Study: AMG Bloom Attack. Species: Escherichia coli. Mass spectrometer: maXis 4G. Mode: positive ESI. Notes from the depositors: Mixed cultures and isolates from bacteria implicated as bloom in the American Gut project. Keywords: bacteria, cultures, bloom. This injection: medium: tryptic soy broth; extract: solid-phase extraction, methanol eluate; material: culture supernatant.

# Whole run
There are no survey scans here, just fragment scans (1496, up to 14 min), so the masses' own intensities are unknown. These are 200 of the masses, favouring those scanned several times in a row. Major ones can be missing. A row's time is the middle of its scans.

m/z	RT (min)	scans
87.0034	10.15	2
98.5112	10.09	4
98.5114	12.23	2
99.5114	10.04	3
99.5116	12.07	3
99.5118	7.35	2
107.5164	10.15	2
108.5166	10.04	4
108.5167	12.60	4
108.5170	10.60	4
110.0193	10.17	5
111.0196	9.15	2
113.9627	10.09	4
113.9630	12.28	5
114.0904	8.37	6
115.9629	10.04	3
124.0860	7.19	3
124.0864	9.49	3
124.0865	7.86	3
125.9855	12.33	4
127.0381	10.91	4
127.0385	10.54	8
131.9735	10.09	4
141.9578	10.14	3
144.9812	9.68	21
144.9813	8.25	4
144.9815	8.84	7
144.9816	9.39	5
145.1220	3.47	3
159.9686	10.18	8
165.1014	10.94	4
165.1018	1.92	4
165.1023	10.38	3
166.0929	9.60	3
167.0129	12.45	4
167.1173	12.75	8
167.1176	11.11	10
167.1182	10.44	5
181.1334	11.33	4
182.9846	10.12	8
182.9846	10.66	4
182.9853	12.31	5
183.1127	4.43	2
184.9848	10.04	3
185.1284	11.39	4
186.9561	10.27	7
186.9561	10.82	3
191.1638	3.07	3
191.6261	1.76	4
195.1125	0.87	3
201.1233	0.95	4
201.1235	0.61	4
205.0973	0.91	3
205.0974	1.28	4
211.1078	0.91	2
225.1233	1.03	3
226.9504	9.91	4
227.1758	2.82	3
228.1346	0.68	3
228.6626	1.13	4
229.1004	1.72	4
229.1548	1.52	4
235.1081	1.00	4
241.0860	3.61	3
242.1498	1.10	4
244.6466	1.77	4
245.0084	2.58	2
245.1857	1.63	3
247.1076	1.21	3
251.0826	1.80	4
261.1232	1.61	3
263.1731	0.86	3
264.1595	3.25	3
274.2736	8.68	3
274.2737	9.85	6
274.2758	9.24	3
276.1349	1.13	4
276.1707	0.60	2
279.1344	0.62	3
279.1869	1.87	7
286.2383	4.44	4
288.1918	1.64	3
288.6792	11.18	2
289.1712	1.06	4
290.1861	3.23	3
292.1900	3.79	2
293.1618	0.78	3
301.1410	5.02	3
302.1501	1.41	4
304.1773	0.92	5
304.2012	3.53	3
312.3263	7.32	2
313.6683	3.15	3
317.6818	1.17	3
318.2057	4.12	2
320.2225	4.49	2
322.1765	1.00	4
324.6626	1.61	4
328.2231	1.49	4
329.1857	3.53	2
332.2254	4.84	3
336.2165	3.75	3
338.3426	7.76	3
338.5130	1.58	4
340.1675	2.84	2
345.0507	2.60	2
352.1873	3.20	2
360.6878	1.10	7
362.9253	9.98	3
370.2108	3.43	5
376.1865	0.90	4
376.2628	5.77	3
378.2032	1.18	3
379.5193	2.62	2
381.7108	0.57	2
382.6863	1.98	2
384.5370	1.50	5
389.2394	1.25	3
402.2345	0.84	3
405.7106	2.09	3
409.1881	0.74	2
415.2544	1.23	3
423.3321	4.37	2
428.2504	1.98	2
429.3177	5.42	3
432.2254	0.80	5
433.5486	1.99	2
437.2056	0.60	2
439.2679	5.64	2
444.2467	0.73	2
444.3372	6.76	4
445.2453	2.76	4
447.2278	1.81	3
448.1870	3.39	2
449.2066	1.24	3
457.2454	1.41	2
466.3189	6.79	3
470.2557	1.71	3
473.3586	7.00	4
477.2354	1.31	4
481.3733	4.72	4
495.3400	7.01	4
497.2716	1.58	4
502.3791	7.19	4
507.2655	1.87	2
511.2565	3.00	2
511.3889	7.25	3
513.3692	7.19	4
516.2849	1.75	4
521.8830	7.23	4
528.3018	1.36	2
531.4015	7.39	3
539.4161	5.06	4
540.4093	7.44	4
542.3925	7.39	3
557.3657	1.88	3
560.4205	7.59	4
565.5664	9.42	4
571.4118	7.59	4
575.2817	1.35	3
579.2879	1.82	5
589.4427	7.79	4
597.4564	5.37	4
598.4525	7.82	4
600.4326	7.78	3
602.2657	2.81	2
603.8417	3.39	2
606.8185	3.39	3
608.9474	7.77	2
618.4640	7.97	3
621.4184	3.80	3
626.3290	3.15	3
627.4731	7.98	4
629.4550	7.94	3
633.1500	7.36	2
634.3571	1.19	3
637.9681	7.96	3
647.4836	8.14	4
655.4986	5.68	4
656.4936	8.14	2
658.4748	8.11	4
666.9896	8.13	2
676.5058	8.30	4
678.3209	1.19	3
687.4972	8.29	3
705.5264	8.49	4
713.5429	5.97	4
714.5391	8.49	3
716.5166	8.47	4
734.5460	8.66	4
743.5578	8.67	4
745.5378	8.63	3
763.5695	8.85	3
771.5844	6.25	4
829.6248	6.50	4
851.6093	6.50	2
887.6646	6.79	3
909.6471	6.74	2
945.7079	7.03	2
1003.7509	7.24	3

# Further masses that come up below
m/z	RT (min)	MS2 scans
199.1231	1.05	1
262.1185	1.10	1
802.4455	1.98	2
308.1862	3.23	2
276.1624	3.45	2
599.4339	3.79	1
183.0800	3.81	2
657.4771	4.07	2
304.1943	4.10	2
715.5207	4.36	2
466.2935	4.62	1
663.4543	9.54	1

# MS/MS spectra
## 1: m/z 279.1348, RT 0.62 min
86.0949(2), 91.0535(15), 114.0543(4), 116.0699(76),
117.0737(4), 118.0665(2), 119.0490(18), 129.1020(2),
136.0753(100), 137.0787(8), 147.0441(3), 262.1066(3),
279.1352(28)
C14H18N2O4, seen as [M+H]+. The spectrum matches tyrosyl-proline, NC(Cc1ccc(O)cc1)C(=O)N1CCCC1C(=O)O (MSI level 2). A positional isomer or stereoisomer could give the same spectrum. Belongs to Carboxylic acids and derivatives.
Peaks: 86.0949 = C5H12N+; 91.0535 = C7H7+ benzyl/tropylium; 114.0543 = C5H8NO2+; 116.0699 = C5H10NO2+; 119.0490 = C8H7O+; 136.0753 = C8H10NO+ tyrosine immonium; 147.0441 = C9H7O2+; 262.1066 = C14H16NO4+ (loss of NH3); 279.1352 = precursor

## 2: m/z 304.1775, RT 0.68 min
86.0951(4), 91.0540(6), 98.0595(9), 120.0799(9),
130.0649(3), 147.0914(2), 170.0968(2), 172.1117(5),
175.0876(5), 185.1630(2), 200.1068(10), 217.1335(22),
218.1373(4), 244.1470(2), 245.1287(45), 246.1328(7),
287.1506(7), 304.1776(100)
[M+H]+ of C15H21N5O2; probably N=C(N)NCCCC1NC(=O)C(Cc2ccccc2)NC1=O or a near isomer. Estimated probability 0.78. Likely class: Carboxylic acids and derivatives.
Peaks: 86.0951 = C5H12N+; 91.0540 = C7H7+; 98.0595 = C5H8NO+; 120.0799 = C8H10N+; 130.0649 = C9H8N+; 172.1117 = C12H14N+; 200.1068 = C13H14NO+; 217.1335 = C13H17N2O+ (loss of C2H5N3O); 245.1287 = C14H17N2O2+ (loss of CH5N3); 287.1506 = C15H19N4O2+ (loss of NH3); 304.1776 = precursor

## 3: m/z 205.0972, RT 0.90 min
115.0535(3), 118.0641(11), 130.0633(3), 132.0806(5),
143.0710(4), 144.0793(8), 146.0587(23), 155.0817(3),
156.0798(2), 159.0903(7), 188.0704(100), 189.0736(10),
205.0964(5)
[M+H]+, C11H12N2O2, NC(Cc1c[nH]c2ccccc12)C(=O)O, Tryptophan [level 2] Ambiguous: O=C(O)CNCc1c[nH]c2ccccc12 fits too. Class: Organoheterocyclic compounds > Indoles and derivatives.
Peaks: 115.0535 = C9H7+ (loss of C2H6N2O2); 118.0641 = C8H8N+ (loss of C3H5NO2); 130.0633 = C9H8N+ (loss of C2H5NO2); 132.0806 = C9H10N+ (loss of C2H3NO2); 144.0793 = C10H10N+ (loss of CH3NO2); 146.0587 = C9H8NO+ (loss of C2H5NO); 159.0903 = C10H11N2+ (loss of CH2O2); 188.0704 = C11H10NO2+ (loss of NH3); 205.0964 = precursor

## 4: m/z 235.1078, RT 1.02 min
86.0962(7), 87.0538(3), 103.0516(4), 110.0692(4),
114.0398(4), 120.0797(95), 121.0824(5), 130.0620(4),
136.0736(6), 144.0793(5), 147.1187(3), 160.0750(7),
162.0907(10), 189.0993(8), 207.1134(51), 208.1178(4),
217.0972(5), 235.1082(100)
[M+H]+ of C12H14N2O3; probably CYCLO(-PHE-SER), O=C1NC(Cc2ccccc2)C(=O)NC1CO or a near isomer. Estimated probability 0.73. Likely class: Carboxylic acids and derivatives.
Peaks: 120.0797 = C8H10N+; 144.0793 = C10H10N+ (loss of C2H5NO3); 160.0750 = C10H10NO+ (loss of C2H5NO2); 162.0907 = C10H12NO+ (loss of C2H3NO2); 217.0972 = C12H13N2O2+ (loss of H2O); 235.1082 = precursor

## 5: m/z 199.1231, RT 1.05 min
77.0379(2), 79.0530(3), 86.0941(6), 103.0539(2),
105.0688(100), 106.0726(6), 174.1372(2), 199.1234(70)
Tentatively 1-[(3-methylphenyl)methyl]pyridin-1-ium-2-amine, Cc1cccc(C[n+]2ccccc2N)c1 (C13H15N2, [M]+). Estimated probability 0.65. Likely class: Benzene and substituted derivatives.
Structure candidates, most likely first: 1-[(3-methylphenyl)methyl]pyridin-1-ium-2-amine, Cc1cccc(C[n+]2ccccc2N)c1 as [M]+, p=65%; 1-[(3-methylphenyl)methyl]pyridin-4-imine, Cc1cccc(Cn2ccc(=N)cc2)c1 as [M]+, p=10%; something else, p=25%
Peaks: 105.0688 = C8H9+ (loss of C5H6N2); 199.1234 = precursor

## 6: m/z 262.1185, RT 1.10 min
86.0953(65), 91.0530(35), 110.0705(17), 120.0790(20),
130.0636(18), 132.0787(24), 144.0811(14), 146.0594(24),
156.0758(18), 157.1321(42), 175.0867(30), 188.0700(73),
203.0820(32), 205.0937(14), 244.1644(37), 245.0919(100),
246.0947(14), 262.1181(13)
Tentatively Glycyl-tryptophan, NCC(=O)NC(Cc1c[nH]c2ccccc12)C(=O)O or a related isomer (C13H15N3O3, [M+H]+). Estimated probability 0.50.
Structure candidates for C13H15N3O3 [M+H]+, most likely first: Glycyl-tryptophan, NCC(=O)NC(Cc1c[nH]c2ccccc12)C(=O)O, p=25%; Trp-gly, NC(Cc1c[nH]c2ccccc12)C(=O)NCC(=O)O, p=6%; something else, p=69%
Peaks: 86.0953 = C5H12N+; 91.0530 = C7H7+; 110.0705 = C5H8N3+; 120.0790 = C8H10N+; 130.0636 = C9H8N+; 144.0811 = C10H10N+; 146.0594 = C9H8NO+; 156.0758 = C6H10N3O2+; 175.0867 = C10H11N2O+ (loss of C3H5NO2); 188.0700 = C11H10NO2+ (loss of C2H6N2O); 245.0919 = C13H13N2O3+ (loss of NH3); 262.1181 = precursor

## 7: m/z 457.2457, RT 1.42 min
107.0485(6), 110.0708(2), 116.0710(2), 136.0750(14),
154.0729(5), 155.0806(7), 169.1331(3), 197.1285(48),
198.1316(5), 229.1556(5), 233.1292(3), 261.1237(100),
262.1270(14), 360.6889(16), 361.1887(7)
Tentatively Mabetailiamide, CC(C)C1NC(=O)C2CCCN2C(=O)C(Cc2ccc(O)cc2)NC(=O)C2CCCN2C1=O or a related isomer (C24H32N4O5, [M+H]+). Estimated probability 0.59. Likely class: Carboxylic acids and derivatives.
Peaks: 107.0485 = C7H7O+; 136.0750 = C8H10NO+; 155.0806 = C7H11N2O2+; 197.1285 = C10H17N2O2+; 361.1887 = C23H25N2O2+

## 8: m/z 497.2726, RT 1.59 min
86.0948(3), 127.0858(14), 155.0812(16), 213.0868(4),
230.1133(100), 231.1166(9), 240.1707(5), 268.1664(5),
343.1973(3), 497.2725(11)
Tentatively CCC(C)C(NC(=O)C1CCCN1C(=O)CN)C(=O)N1CCCC1C(=O)NC(CC(N)=O)C(=O)O or a related isomer (C22H36N6O7, [M+H]+). Estimated probability 0.52. Likely class: Polypeptides.
Peaks: 127.0858 = C6H11N2O+; 155.0812 = C7H11N2O2+; 230.1133 = C9H16N3O4+; 497.2725 = precursor

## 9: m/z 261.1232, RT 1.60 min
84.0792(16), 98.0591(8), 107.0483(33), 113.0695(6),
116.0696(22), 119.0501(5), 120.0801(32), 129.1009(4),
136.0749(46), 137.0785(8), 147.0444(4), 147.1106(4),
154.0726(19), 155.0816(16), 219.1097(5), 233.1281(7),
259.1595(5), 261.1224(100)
[M+H]+ of C14H16N2O3; probably cyclo(tyrosyl-prolyl), O=C1NC(Cc2ccc(O)cc2)C(=O)N2CCCC12 or a near isomer. Estimated probability 0.86. Likely class: Carboxylic acids and derivatives.
Peaks: 84.0792 = C5H10N+; 98.0591 = C5H8NO+; 107.0483 = C7H7O+; 113.0695 = C5H9N2O+; 116.0696 = C5H10NO2+; 120.0801 = C8H10N+; 129.1009 = C6H13N2O+; 136.0749 = C8H10NO+; 154.0726 = C7H10N2O2+•; 155.0816 = C7H11N2O2+; 233.1281 = C13H17N2O2+ (loss of CO); 261.1224 = precursor

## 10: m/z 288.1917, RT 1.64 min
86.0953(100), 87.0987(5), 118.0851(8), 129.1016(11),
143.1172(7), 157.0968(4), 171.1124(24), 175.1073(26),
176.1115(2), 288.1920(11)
Tentatively Ile-Gly-Val, CCC(C)C(N)C(=O)NCC(=O)NC(C(=O)O)C(C)C or a related isomer (C13H25N3O4, [M+H]+). Estimated probability 0.56. Likely class: Polypeptides.
Peaks: 86.0953 = C5H12N+; 118.0851 = C5H12NO2+; 129.1016 = C6H13N2O+; 143.1172 = C7H15N2O+; 171.1124 = C8H15N2O2+; 175.1073 = C7H15N2O3+; 288.1920 = precursor

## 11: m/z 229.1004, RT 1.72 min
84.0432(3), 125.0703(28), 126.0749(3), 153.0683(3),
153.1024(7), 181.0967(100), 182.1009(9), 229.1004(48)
Tentatively cyclo(methionylpropyl), CSCCC1NC(=O)C2CCCN2C1=O or a related isomer (C10H16N2O2S, [M+H]+). Estimated probability 0.60.
Peaks: 125.0703 = C6H9N2O+; 153.1024 = C8H13N2O+ (loss of C2H4OS); 181.0967 = C9H13N2O2+ (loss of CH4S); 229.1004 = precursor

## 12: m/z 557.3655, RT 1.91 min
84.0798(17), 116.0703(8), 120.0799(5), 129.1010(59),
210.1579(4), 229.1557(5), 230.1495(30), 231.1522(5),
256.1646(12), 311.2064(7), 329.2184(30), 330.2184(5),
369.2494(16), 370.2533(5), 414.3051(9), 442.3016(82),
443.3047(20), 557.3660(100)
Tentatively CCC(C)C(NC(=O)C(NC(=O)C(CCCCN)NC(=O)C(N)C(C)O)C(C)C)C(=O)N1CCCC1C(=O)O or a related isomer (C26H48N6O7, [M+H]+). Estimated probability 0.52.
Structure candidates for C26H48N6O7 [M+H]+, most likely first: CCC(C)C(NC(=O)C(NC(=O)C(CCCCN)NC(=O)C(N)C(C)O)C(C)C)C(=O)N1CCCC1C(=O)O, p=16%; something else, p=84%
Peaks: 84.0798 = C5H10N+; 116.0703 = C5H10NO2+; 120.0799 = C8H10N+; 129.1010 = C6H13N2O+; 210.1579 = C11H20N3O+; 230.1495 = C10H20N3O3+; 256.1646 = C12H22N3O3+; 414.3051 = C20H40N5O4+; 442.3016 = C21H40N5O5+; 557.3660 = precursor

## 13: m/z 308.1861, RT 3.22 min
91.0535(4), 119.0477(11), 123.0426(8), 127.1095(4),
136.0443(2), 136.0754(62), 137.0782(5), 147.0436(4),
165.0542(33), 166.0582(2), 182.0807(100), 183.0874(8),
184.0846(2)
[M+H]+ of Tyr-C8:0 (C17H25NO4); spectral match. c1cc(CC(NC(=O)CCCCCCC)C(=O)O)ccc1O.
Peaks: 91.0535 = C7H7+ benzyl/tropylium; 119.0477 = C8H7O+; 123.0426 = C7H7O2+; 136.0754 = C8H10NO+ tyrosine immonium; 147.0436 = C9H7O2+; 165.0542 = C9H9O3+; 182.0807 = C9H12NO3+

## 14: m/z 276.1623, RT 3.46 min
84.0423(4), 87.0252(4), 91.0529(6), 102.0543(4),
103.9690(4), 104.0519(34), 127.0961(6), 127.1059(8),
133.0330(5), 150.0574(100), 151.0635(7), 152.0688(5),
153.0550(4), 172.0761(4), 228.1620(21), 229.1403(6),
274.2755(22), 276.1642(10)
[M+H]+ of C13H25NO3S, probably Met-C8:0, CCCCCCCC(=O)NC(CCSC)C(=O)O. This scan alone may not settle the call. Estimated probability 0.77.
Structure candidates for C13H25NO3S [M+H]+, most likely first: Met-C8:0, CCCCCCCC(=O)NC(CCSC)C(=O)O, p=77%; something else, p=23%
Peaks: 91.0529 = C7H7+; 104.0519 = C4H10NS+; 150.0574 = C5H12NO2S+; 276.1642 = precursor

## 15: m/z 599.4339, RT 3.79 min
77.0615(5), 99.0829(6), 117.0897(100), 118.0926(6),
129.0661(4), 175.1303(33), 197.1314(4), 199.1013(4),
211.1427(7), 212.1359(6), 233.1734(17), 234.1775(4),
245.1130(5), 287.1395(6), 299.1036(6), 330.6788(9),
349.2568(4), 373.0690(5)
Tentatively PPG (10), CC(O)COC(C)COC(C)COC(C)COC(C)COC(C)COC(C)COC(C)COC(C)COC(C)CO (C30H62O11, [M+H]+). Estimated probability 0.60. Likely class: Organooxygen compounds.
Structure candidates for C30H62O11 [M+H]+, most likely first: PPG (10), CC(O)COC(C)COC(C)COC(C)COC(C)COC(C)COC(C)COC(C)COC(C)COC(C)CO, p=60%; CC(O)COC(C)COC(C)COC(C)COC(C)COCC(C)OCC(C)OCC(C)OCC(C)OCC(C)O, p=17%; something else, p=23%
Peaks: 117.0897 = C6H13O2+; 197.1314 = C15H17+; 233.1734 = C12H25O4+; 349.2568 = C18H37O6+

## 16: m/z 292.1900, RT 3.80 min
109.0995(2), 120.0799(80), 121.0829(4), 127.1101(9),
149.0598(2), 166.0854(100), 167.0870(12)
C17H25NO3, seen as [M+H]+. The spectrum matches Phe-C8:0, CCCCCCCC(=O)NC(Cc1ccccc1)C(=O)O (MSI level 2). Isomers are not excluded.
Peaks: 109.0995 = C8H13+; 120.0799 = C8H10N+ phenylalanine immonium; 127.1101 = C8H15O+; 149.0598 = C9H9O2+; 166.0854 = C9H12NO2+

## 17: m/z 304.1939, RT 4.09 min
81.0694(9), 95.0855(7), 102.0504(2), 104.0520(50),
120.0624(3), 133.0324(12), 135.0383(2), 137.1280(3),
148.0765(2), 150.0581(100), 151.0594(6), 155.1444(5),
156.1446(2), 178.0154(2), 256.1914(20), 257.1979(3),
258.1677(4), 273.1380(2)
[M+H]+ of C15H29NO3S, probably 2-(decanoylamino)-4-methylsulfanylbutanoic acid, CCCCCCCCCC(=O)NC(CCSC)C(=O)O. Estimated probability 0.87. Likely class: Carboxylic acids and derivatives.
Structure candidates for C15H29NO3S [M+H]+, most likely first: 2-(decanoylamino)-4-methylsulfanylbutanoic acid, CCCCCCCCCC(=O)NC(CCSC)C(=O)O, p=87%; something else, p=13%
Peaks: 81.0694 = C6H9+; 95.0855 = C7H11+; 104.0520 = C4H10NS+; 150.0581 = C5H12NO2S+

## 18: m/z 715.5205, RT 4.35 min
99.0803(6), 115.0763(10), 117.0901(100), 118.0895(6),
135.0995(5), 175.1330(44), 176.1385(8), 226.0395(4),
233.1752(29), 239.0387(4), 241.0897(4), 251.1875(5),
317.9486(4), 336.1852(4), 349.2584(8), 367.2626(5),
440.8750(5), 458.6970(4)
[M+H]+ of C36H74O13, probably PPG (12), CC(O)COC(C)COC(C)COC(C)COC(C)COC(C)COC(C)COC(C)COC(C)COC(C)COC(C)COC(C)CO. Estimated probability 0.83. Likely class: Organooxygen compounds.
Structure candidates for C36H74O13 [M+H]+, most likely first: PPG (12), CC(O)COC(C)COC(C)COC(C)COC(C)COC(C)COC(C)COC(C)COC(C)COC(C)COC(C)COC(C)CO, p=83%; something else, p=17%
Peaks: 99.0803 = C6H11O+; 117.0901 = C6H13O2+; 175.1330 = C9H19O3+; 349.2584 = C18H37O6+; 367.2626 = C25H35O2+

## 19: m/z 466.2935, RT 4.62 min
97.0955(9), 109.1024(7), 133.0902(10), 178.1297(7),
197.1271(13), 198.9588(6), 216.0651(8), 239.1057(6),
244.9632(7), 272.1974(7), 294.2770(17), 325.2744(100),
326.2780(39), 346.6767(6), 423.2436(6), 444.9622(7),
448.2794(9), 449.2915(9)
Lipid: LPE 17:1 (C22H44NO7P, [M+H]+).
Peaks: 239.1057 = C16H15O2+; 294.2770 = C19H36NO+; 448.2794 = C22H43NO6P+ (loss of H2O)

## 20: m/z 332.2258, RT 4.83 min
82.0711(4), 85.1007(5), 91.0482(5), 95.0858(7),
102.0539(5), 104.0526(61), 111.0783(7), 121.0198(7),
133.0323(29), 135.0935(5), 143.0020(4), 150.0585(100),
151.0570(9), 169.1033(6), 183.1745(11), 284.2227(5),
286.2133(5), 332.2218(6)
Tentative: Met-C12:0 (C17H33NO3S, [M+H]+), CCCCCCCCCCCC(=O)NC(CCSC)C(=O)O, or a close isomer. Chain, branch and double-bond positions are not determined.
Peaks: 85.1007 = C6H13+; 95.0858 = C7H11+; 102.0539 = C4H8NO2+; 104.0526 = C4H10NS+; 150.0585 = C5H12NO2S+; 183.1745 = C12H23O+; 332.2218 = precursor

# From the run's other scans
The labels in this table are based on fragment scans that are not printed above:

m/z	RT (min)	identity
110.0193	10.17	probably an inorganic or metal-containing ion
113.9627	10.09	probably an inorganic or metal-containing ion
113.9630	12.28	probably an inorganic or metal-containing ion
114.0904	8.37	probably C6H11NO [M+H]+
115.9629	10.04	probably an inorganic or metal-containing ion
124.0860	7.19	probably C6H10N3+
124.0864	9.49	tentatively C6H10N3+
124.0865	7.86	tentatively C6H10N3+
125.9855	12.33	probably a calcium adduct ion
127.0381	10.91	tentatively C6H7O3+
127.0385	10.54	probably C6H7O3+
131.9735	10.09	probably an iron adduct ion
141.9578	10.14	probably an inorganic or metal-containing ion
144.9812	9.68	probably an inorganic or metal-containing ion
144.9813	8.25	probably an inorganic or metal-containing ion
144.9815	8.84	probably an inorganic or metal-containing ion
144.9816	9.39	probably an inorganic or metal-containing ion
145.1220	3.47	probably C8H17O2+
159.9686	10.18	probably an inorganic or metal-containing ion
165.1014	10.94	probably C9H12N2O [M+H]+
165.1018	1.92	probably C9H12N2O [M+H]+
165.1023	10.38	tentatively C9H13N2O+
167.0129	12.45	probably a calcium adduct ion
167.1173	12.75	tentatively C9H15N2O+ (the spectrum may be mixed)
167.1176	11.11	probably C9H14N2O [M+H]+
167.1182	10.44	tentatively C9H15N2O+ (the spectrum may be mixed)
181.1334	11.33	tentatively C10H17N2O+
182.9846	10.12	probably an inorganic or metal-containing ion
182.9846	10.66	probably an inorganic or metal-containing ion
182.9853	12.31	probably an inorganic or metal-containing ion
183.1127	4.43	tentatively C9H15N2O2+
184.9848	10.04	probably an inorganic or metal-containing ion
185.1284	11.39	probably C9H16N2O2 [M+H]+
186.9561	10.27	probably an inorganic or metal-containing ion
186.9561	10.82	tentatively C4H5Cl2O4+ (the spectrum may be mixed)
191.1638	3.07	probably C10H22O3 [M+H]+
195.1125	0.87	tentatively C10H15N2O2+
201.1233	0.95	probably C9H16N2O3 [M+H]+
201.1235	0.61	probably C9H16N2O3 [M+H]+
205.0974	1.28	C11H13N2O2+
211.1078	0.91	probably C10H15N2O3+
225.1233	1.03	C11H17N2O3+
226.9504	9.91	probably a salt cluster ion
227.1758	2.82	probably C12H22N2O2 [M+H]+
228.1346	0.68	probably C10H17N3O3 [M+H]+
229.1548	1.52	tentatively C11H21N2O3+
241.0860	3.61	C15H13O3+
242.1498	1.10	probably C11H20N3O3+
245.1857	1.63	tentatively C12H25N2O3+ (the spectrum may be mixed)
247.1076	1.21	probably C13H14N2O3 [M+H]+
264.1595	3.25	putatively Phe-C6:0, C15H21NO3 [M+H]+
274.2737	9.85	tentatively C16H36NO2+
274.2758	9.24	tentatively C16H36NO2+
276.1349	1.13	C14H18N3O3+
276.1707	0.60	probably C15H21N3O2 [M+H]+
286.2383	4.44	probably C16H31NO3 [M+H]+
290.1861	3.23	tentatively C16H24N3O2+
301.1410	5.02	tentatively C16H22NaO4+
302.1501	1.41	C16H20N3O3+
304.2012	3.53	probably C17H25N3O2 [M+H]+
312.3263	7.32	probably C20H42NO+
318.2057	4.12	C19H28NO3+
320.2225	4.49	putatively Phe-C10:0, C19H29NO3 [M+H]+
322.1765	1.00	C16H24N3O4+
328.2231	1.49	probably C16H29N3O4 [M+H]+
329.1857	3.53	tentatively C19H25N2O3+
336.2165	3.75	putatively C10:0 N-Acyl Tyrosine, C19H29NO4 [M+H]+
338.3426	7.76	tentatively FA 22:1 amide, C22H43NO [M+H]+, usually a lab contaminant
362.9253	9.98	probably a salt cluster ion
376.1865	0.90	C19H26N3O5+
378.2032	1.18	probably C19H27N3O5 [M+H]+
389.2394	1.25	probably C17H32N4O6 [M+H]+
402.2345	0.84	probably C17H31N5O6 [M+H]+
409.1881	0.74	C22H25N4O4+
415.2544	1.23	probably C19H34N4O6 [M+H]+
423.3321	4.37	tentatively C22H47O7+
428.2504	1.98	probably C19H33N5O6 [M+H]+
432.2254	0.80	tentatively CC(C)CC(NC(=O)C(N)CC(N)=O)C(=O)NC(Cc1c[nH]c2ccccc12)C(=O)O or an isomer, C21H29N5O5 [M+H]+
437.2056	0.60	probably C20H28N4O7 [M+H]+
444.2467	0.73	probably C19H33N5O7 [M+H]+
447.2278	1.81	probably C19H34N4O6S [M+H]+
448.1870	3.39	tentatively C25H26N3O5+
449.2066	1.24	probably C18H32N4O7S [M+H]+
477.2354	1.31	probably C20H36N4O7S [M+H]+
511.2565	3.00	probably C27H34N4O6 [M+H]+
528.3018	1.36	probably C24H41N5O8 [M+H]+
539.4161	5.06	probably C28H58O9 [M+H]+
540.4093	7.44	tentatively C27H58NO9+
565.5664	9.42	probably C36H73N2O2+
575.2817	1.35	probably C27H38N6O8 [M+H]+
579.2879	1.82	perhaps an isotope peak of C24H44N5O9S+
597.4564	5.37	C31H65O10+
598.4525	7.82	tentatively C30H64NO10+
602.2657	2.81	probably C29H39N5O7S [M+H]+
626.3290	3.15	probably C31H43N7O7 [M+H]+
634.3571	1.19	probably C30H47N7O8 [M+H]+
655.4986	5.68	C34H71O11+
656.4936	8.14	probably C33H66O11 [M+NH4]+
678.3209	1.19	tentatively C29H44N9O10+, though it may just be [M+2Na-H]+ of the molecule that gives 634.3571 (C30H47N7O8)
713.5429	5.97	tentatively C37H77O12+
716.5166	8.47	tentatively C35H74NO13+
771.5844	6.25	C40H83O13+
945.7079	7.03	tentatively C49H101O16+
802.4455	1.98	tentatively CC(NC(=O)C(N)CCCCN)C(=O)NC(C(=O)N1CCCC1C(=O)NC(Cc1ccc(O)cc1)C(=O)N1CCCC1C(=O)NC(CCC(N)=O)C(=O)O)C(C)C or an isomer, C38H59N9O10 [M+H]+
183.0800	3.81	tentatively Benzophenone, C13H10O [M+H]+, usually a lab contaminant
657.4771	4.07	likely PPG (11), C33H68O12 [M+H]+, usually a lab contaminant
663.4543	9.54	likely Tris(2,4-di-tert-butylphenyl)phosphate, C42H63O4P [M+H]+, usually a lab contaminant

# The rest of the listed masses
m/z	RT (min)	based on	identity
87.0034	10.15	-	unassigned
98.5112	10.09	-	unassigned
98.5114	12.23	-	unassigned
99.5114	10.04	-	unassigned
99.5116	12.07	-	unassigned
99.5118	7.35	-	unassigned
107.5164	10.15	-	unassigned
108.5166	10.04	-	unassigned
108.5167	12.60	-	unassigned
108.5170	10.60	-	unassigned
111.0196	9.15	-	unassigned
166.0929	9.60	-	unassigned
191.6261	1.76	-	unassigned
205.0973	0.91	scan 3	putatively Tryptophan or an isomer, C11H12N2O2 [M+H]+
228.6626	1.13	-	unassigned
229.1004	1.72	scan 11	tentatively cyclo(methionylpropyl) or an isomer, C10H16N2O2S [M+H]+
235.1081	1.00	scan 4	likely CYCLO(-PHE-SER) or an isomer, C12H14N2O3 [M+H]+
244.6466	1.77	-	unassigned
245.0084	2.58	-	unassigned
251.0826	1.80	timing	probably [M+Na]+ of the molecule that gives 229.1004 (tentatively cyclo(methionylpropyl) or an isomer)
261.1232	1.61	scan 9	likely cyclo(tyrosyl-prolyl) or an isomer, C14H16N2O3 [M+H]+
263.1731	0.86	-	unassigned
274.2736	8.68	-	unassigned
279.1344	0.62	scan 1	putatively tyrosyl-proline, C14H18N2O4 [M+H]+
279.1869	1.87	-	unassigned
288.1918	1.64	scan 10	tentatively Ile-Gly-Val or an isomer, C13H25N3O4 [M+H]+
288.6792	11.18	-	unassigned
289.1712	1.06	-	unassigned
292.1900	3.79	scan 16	putatively Phe-C8:0, C17H25NO3 [M+H]+
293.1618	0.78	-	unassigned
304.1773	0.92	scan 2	likely N=C(N)NCCCC1NC(=O)C(Cc2ccccc2)NC1=O or an isomer, C15H21N5O2 [M+H]+
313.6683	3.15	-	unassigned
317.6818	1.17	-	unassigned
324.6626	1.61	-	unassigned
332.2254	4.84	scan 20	tentatively Met-C12:0 or an isomer, C17H33NO3S [M+H]+
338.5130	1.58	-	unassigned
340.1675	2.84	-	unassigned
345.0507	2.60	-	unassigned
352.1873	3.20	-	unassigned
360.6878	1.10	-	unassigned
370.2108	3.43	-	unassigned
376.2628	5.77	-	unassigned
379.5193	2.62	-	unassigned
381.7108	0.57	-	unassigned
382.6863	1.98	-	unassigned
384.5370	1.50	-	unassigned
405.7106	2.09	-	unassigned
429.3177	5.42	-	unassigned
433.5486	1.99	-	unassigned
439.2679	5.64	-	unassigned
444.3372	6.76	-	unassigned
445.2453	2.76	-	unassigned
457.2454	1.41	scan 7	tentatively Mabetailiamide or an isomer, C24H32N4O5 [M+H]+
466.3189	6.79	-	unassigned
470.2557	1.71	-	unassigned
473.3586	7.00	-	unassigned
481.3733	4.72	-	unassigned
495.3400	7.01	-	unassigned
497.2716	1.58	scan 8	tentatively CCC(C)C(NC(=O)C1CCCN1C(=O)CN)C(=O)N1CCCC1C(=O)NC(CC(N)=O)C(=O)O or an isomer, C22H36N6O7 [M+H]+
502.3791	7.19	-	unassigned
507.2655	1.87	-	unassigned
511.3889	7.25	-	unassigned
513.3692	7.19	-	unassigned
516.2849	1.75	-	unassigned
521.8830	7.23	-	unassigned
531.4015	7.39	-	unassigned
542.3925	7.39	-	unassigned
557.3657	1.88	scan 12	tentatively CCC(C)C(NC(=O)C(NC(=O)C(CCCCN)NC(=O)C(N)C(C)O)C(C)C)C(=O)N1CCCC1C(=O)O or an isomer, C26H48N6O7 [M+H]+
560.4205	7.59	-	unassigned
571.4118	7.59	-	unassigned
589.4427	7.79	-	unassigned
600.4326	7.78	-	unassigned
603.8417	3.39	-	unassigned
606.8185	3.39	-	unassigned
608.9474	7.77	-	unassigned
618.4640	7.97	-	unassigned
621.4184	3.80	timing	probably [M+Na]+ of the molecule that gives 599.4339 (tentatively PPG (10)), usually a lab contaminant
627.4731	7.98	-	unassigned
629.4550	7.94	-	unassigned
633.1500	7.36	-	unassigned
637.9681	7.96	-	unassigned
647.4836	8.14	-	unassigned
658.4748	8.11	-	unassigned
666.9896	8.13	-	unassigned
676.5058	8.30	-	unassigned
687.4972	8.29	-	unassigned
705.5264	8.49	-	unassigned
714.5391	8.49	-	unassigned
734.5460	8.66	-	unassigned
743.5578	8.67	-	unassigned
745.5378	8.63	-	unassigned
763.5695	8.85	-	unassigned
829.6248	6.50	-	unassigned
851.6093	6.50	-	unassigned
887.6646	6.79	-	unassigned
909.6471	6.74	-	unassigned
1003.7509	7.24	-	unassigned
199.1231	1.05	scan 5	tentatively 1-[(3-methylphenyl)methyl]pyridin-1-ium-2-amine, C13H15N2 [M]+
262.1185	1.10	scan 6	tentatively Glycyl-tryptophan or an isomer, C13H15N3O3 [M+H]+
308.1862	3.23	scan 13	putatively Tyr-C8:0, C17H25NO4 [M+H]+
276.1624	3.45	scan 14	likely Met-C8:0, C13H25NO3S [M+H]+
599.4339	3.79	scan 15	tentatively PPG (10), C30H62O11 [M+H]+, usually a lab contaminant
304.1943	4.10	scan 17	likely 2-(decanoylamino)-4-methylsulfanylbutanoic acid, C15H29NO3S [M+H]+
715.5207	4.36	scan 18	likely PPG (12), C36H74O13 [M+H]+, usually a lab contaminant
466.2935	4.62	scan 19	LPE 17:1, C22H44NO7P [M+H]+

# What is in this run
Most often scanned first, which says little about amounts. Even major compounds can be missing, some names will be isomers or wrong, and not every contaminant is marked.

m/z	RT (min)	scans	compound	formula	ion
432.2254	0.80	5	tentatively CC(C)CC(NC(=O)C(N)CC(N)=O)C(=O)NC(Cc1c[nH]c2ccccc12)C(=O)O or an isomer	C21H29N5O5	[M+H]+
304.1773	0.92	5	likely N=C(N)NCCCC1NC(=O)C(Cc2ccccc2)NC1=O or an isomer	C15H21N5O2	[M+H]+
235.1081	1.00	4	likely CYCLO(-PHE-SER) or an isomer	C12H14N2O3	[M+H]+
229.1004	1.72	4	tentatively cyclo(methionylpropyl) or an isomer	C10H16N2O2S	[M+H]+
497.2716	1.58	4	tentatively CCC(C)C(NC(=O)C1CCCN1C(=O)CN)C(=O)N1CCCC1C(=O)NC(CC(N)=O)C(=O)O or an isomer	C22H36N6O7	[M+H]+
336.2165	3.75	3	putatively C10:0 N-Acyl Tyrosine	C19H29NO4	[M+H]+
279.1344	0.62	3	putatively tyrosyl-proline	C14H18N2O4	[M+H]+
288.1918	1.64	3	tentatively Ile-Gly-Val or an isomer	C13H25N3O4	[M+H]+
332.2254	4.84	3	tentatively Met-C12:0 or an isomer	C17H33NO3S	[M+H]+
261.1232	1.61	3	likely cyclo(tyrosyl-prolyl) or an isomer	C14H16N2O3	[M+H]+
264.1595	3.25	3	putatively Phe-C6:0	C15H21NO3	[M+H]+
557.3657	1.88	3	tentatively CCC(C)C(NC(=O)C(NC(=O)C(CCCCN)NC(=O)C(N)C(C)O)C(C)C)C(=O)N1CCCC1C(=O)O or an isomer	C26H48N6O7	[M+H]+
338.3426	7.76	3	tentatively FA 22:1 amide, usually a lab contaminant	C22H43NO	[M+H]+
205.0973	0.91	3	putatively Tryptophan or an isomer	C11H12N2O2	[M+H]+
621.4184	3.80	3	tentatively PPG (10), usually a lab contaminant	C30H62O11	probably [M+Na]+
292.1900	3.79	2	putatively Phe-C8:0	C17H25NO3	[M+H]+
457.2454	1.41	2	tentatively Mabetailiamide or an isomer	C24H32N4O5	[M+H]+
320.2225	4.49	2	putatively Phe-C10:0	C19H29NO3	[M+H]+
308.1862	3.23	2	putatively Tyr-C8:0	C17H25NO4	[M+H]+
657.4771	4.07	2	likely PPG (11), usually a lab contaminant	C33H68O12	[M+H]+
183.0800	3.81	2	tentatively Benzophenone, usually a lab contaminant	C13H10O	[M+H]+
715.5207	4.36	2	likely PPG (12), usually a lab contaminant	C36H74O13	[M+H]+
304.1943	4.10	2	likely 2-(decanoylamino)-4-methylsulfanylbutanoic acid	C15H29NO3S	[M+H]+
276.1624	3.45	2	likely Met-C8:0	C13H25NO3S	[M+H]+
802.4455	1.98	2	tentatively CC(NC(=O)C(N)CCCCN)C(=O)NC(C(=O)N1CCCC1C(=O)NC(Cc1ccc(O)cc1)C(=O)N1CCCC1C(=O)NC(CCC(N)=O)C(=O)O)C(C)C or an isomer	C38H59N9O10	[M+H]+
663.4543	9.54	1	likely Tris(2,4-di-tert-butylphenyl)phosphate, usually a lab contaminant	C42H63O4P	[M+H]+
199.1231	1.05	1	tentatively 1-[(3-methylphenyl)methyl]pyridin-1-ium-2-amine	C13H15N2	[M]+
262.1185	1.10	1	tentatively Glycyl-tryptophan or an isomer	C13H15N3O3	[M+H]+
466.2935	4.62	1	LPE 17:1	C22H44NO7P	[M+H]+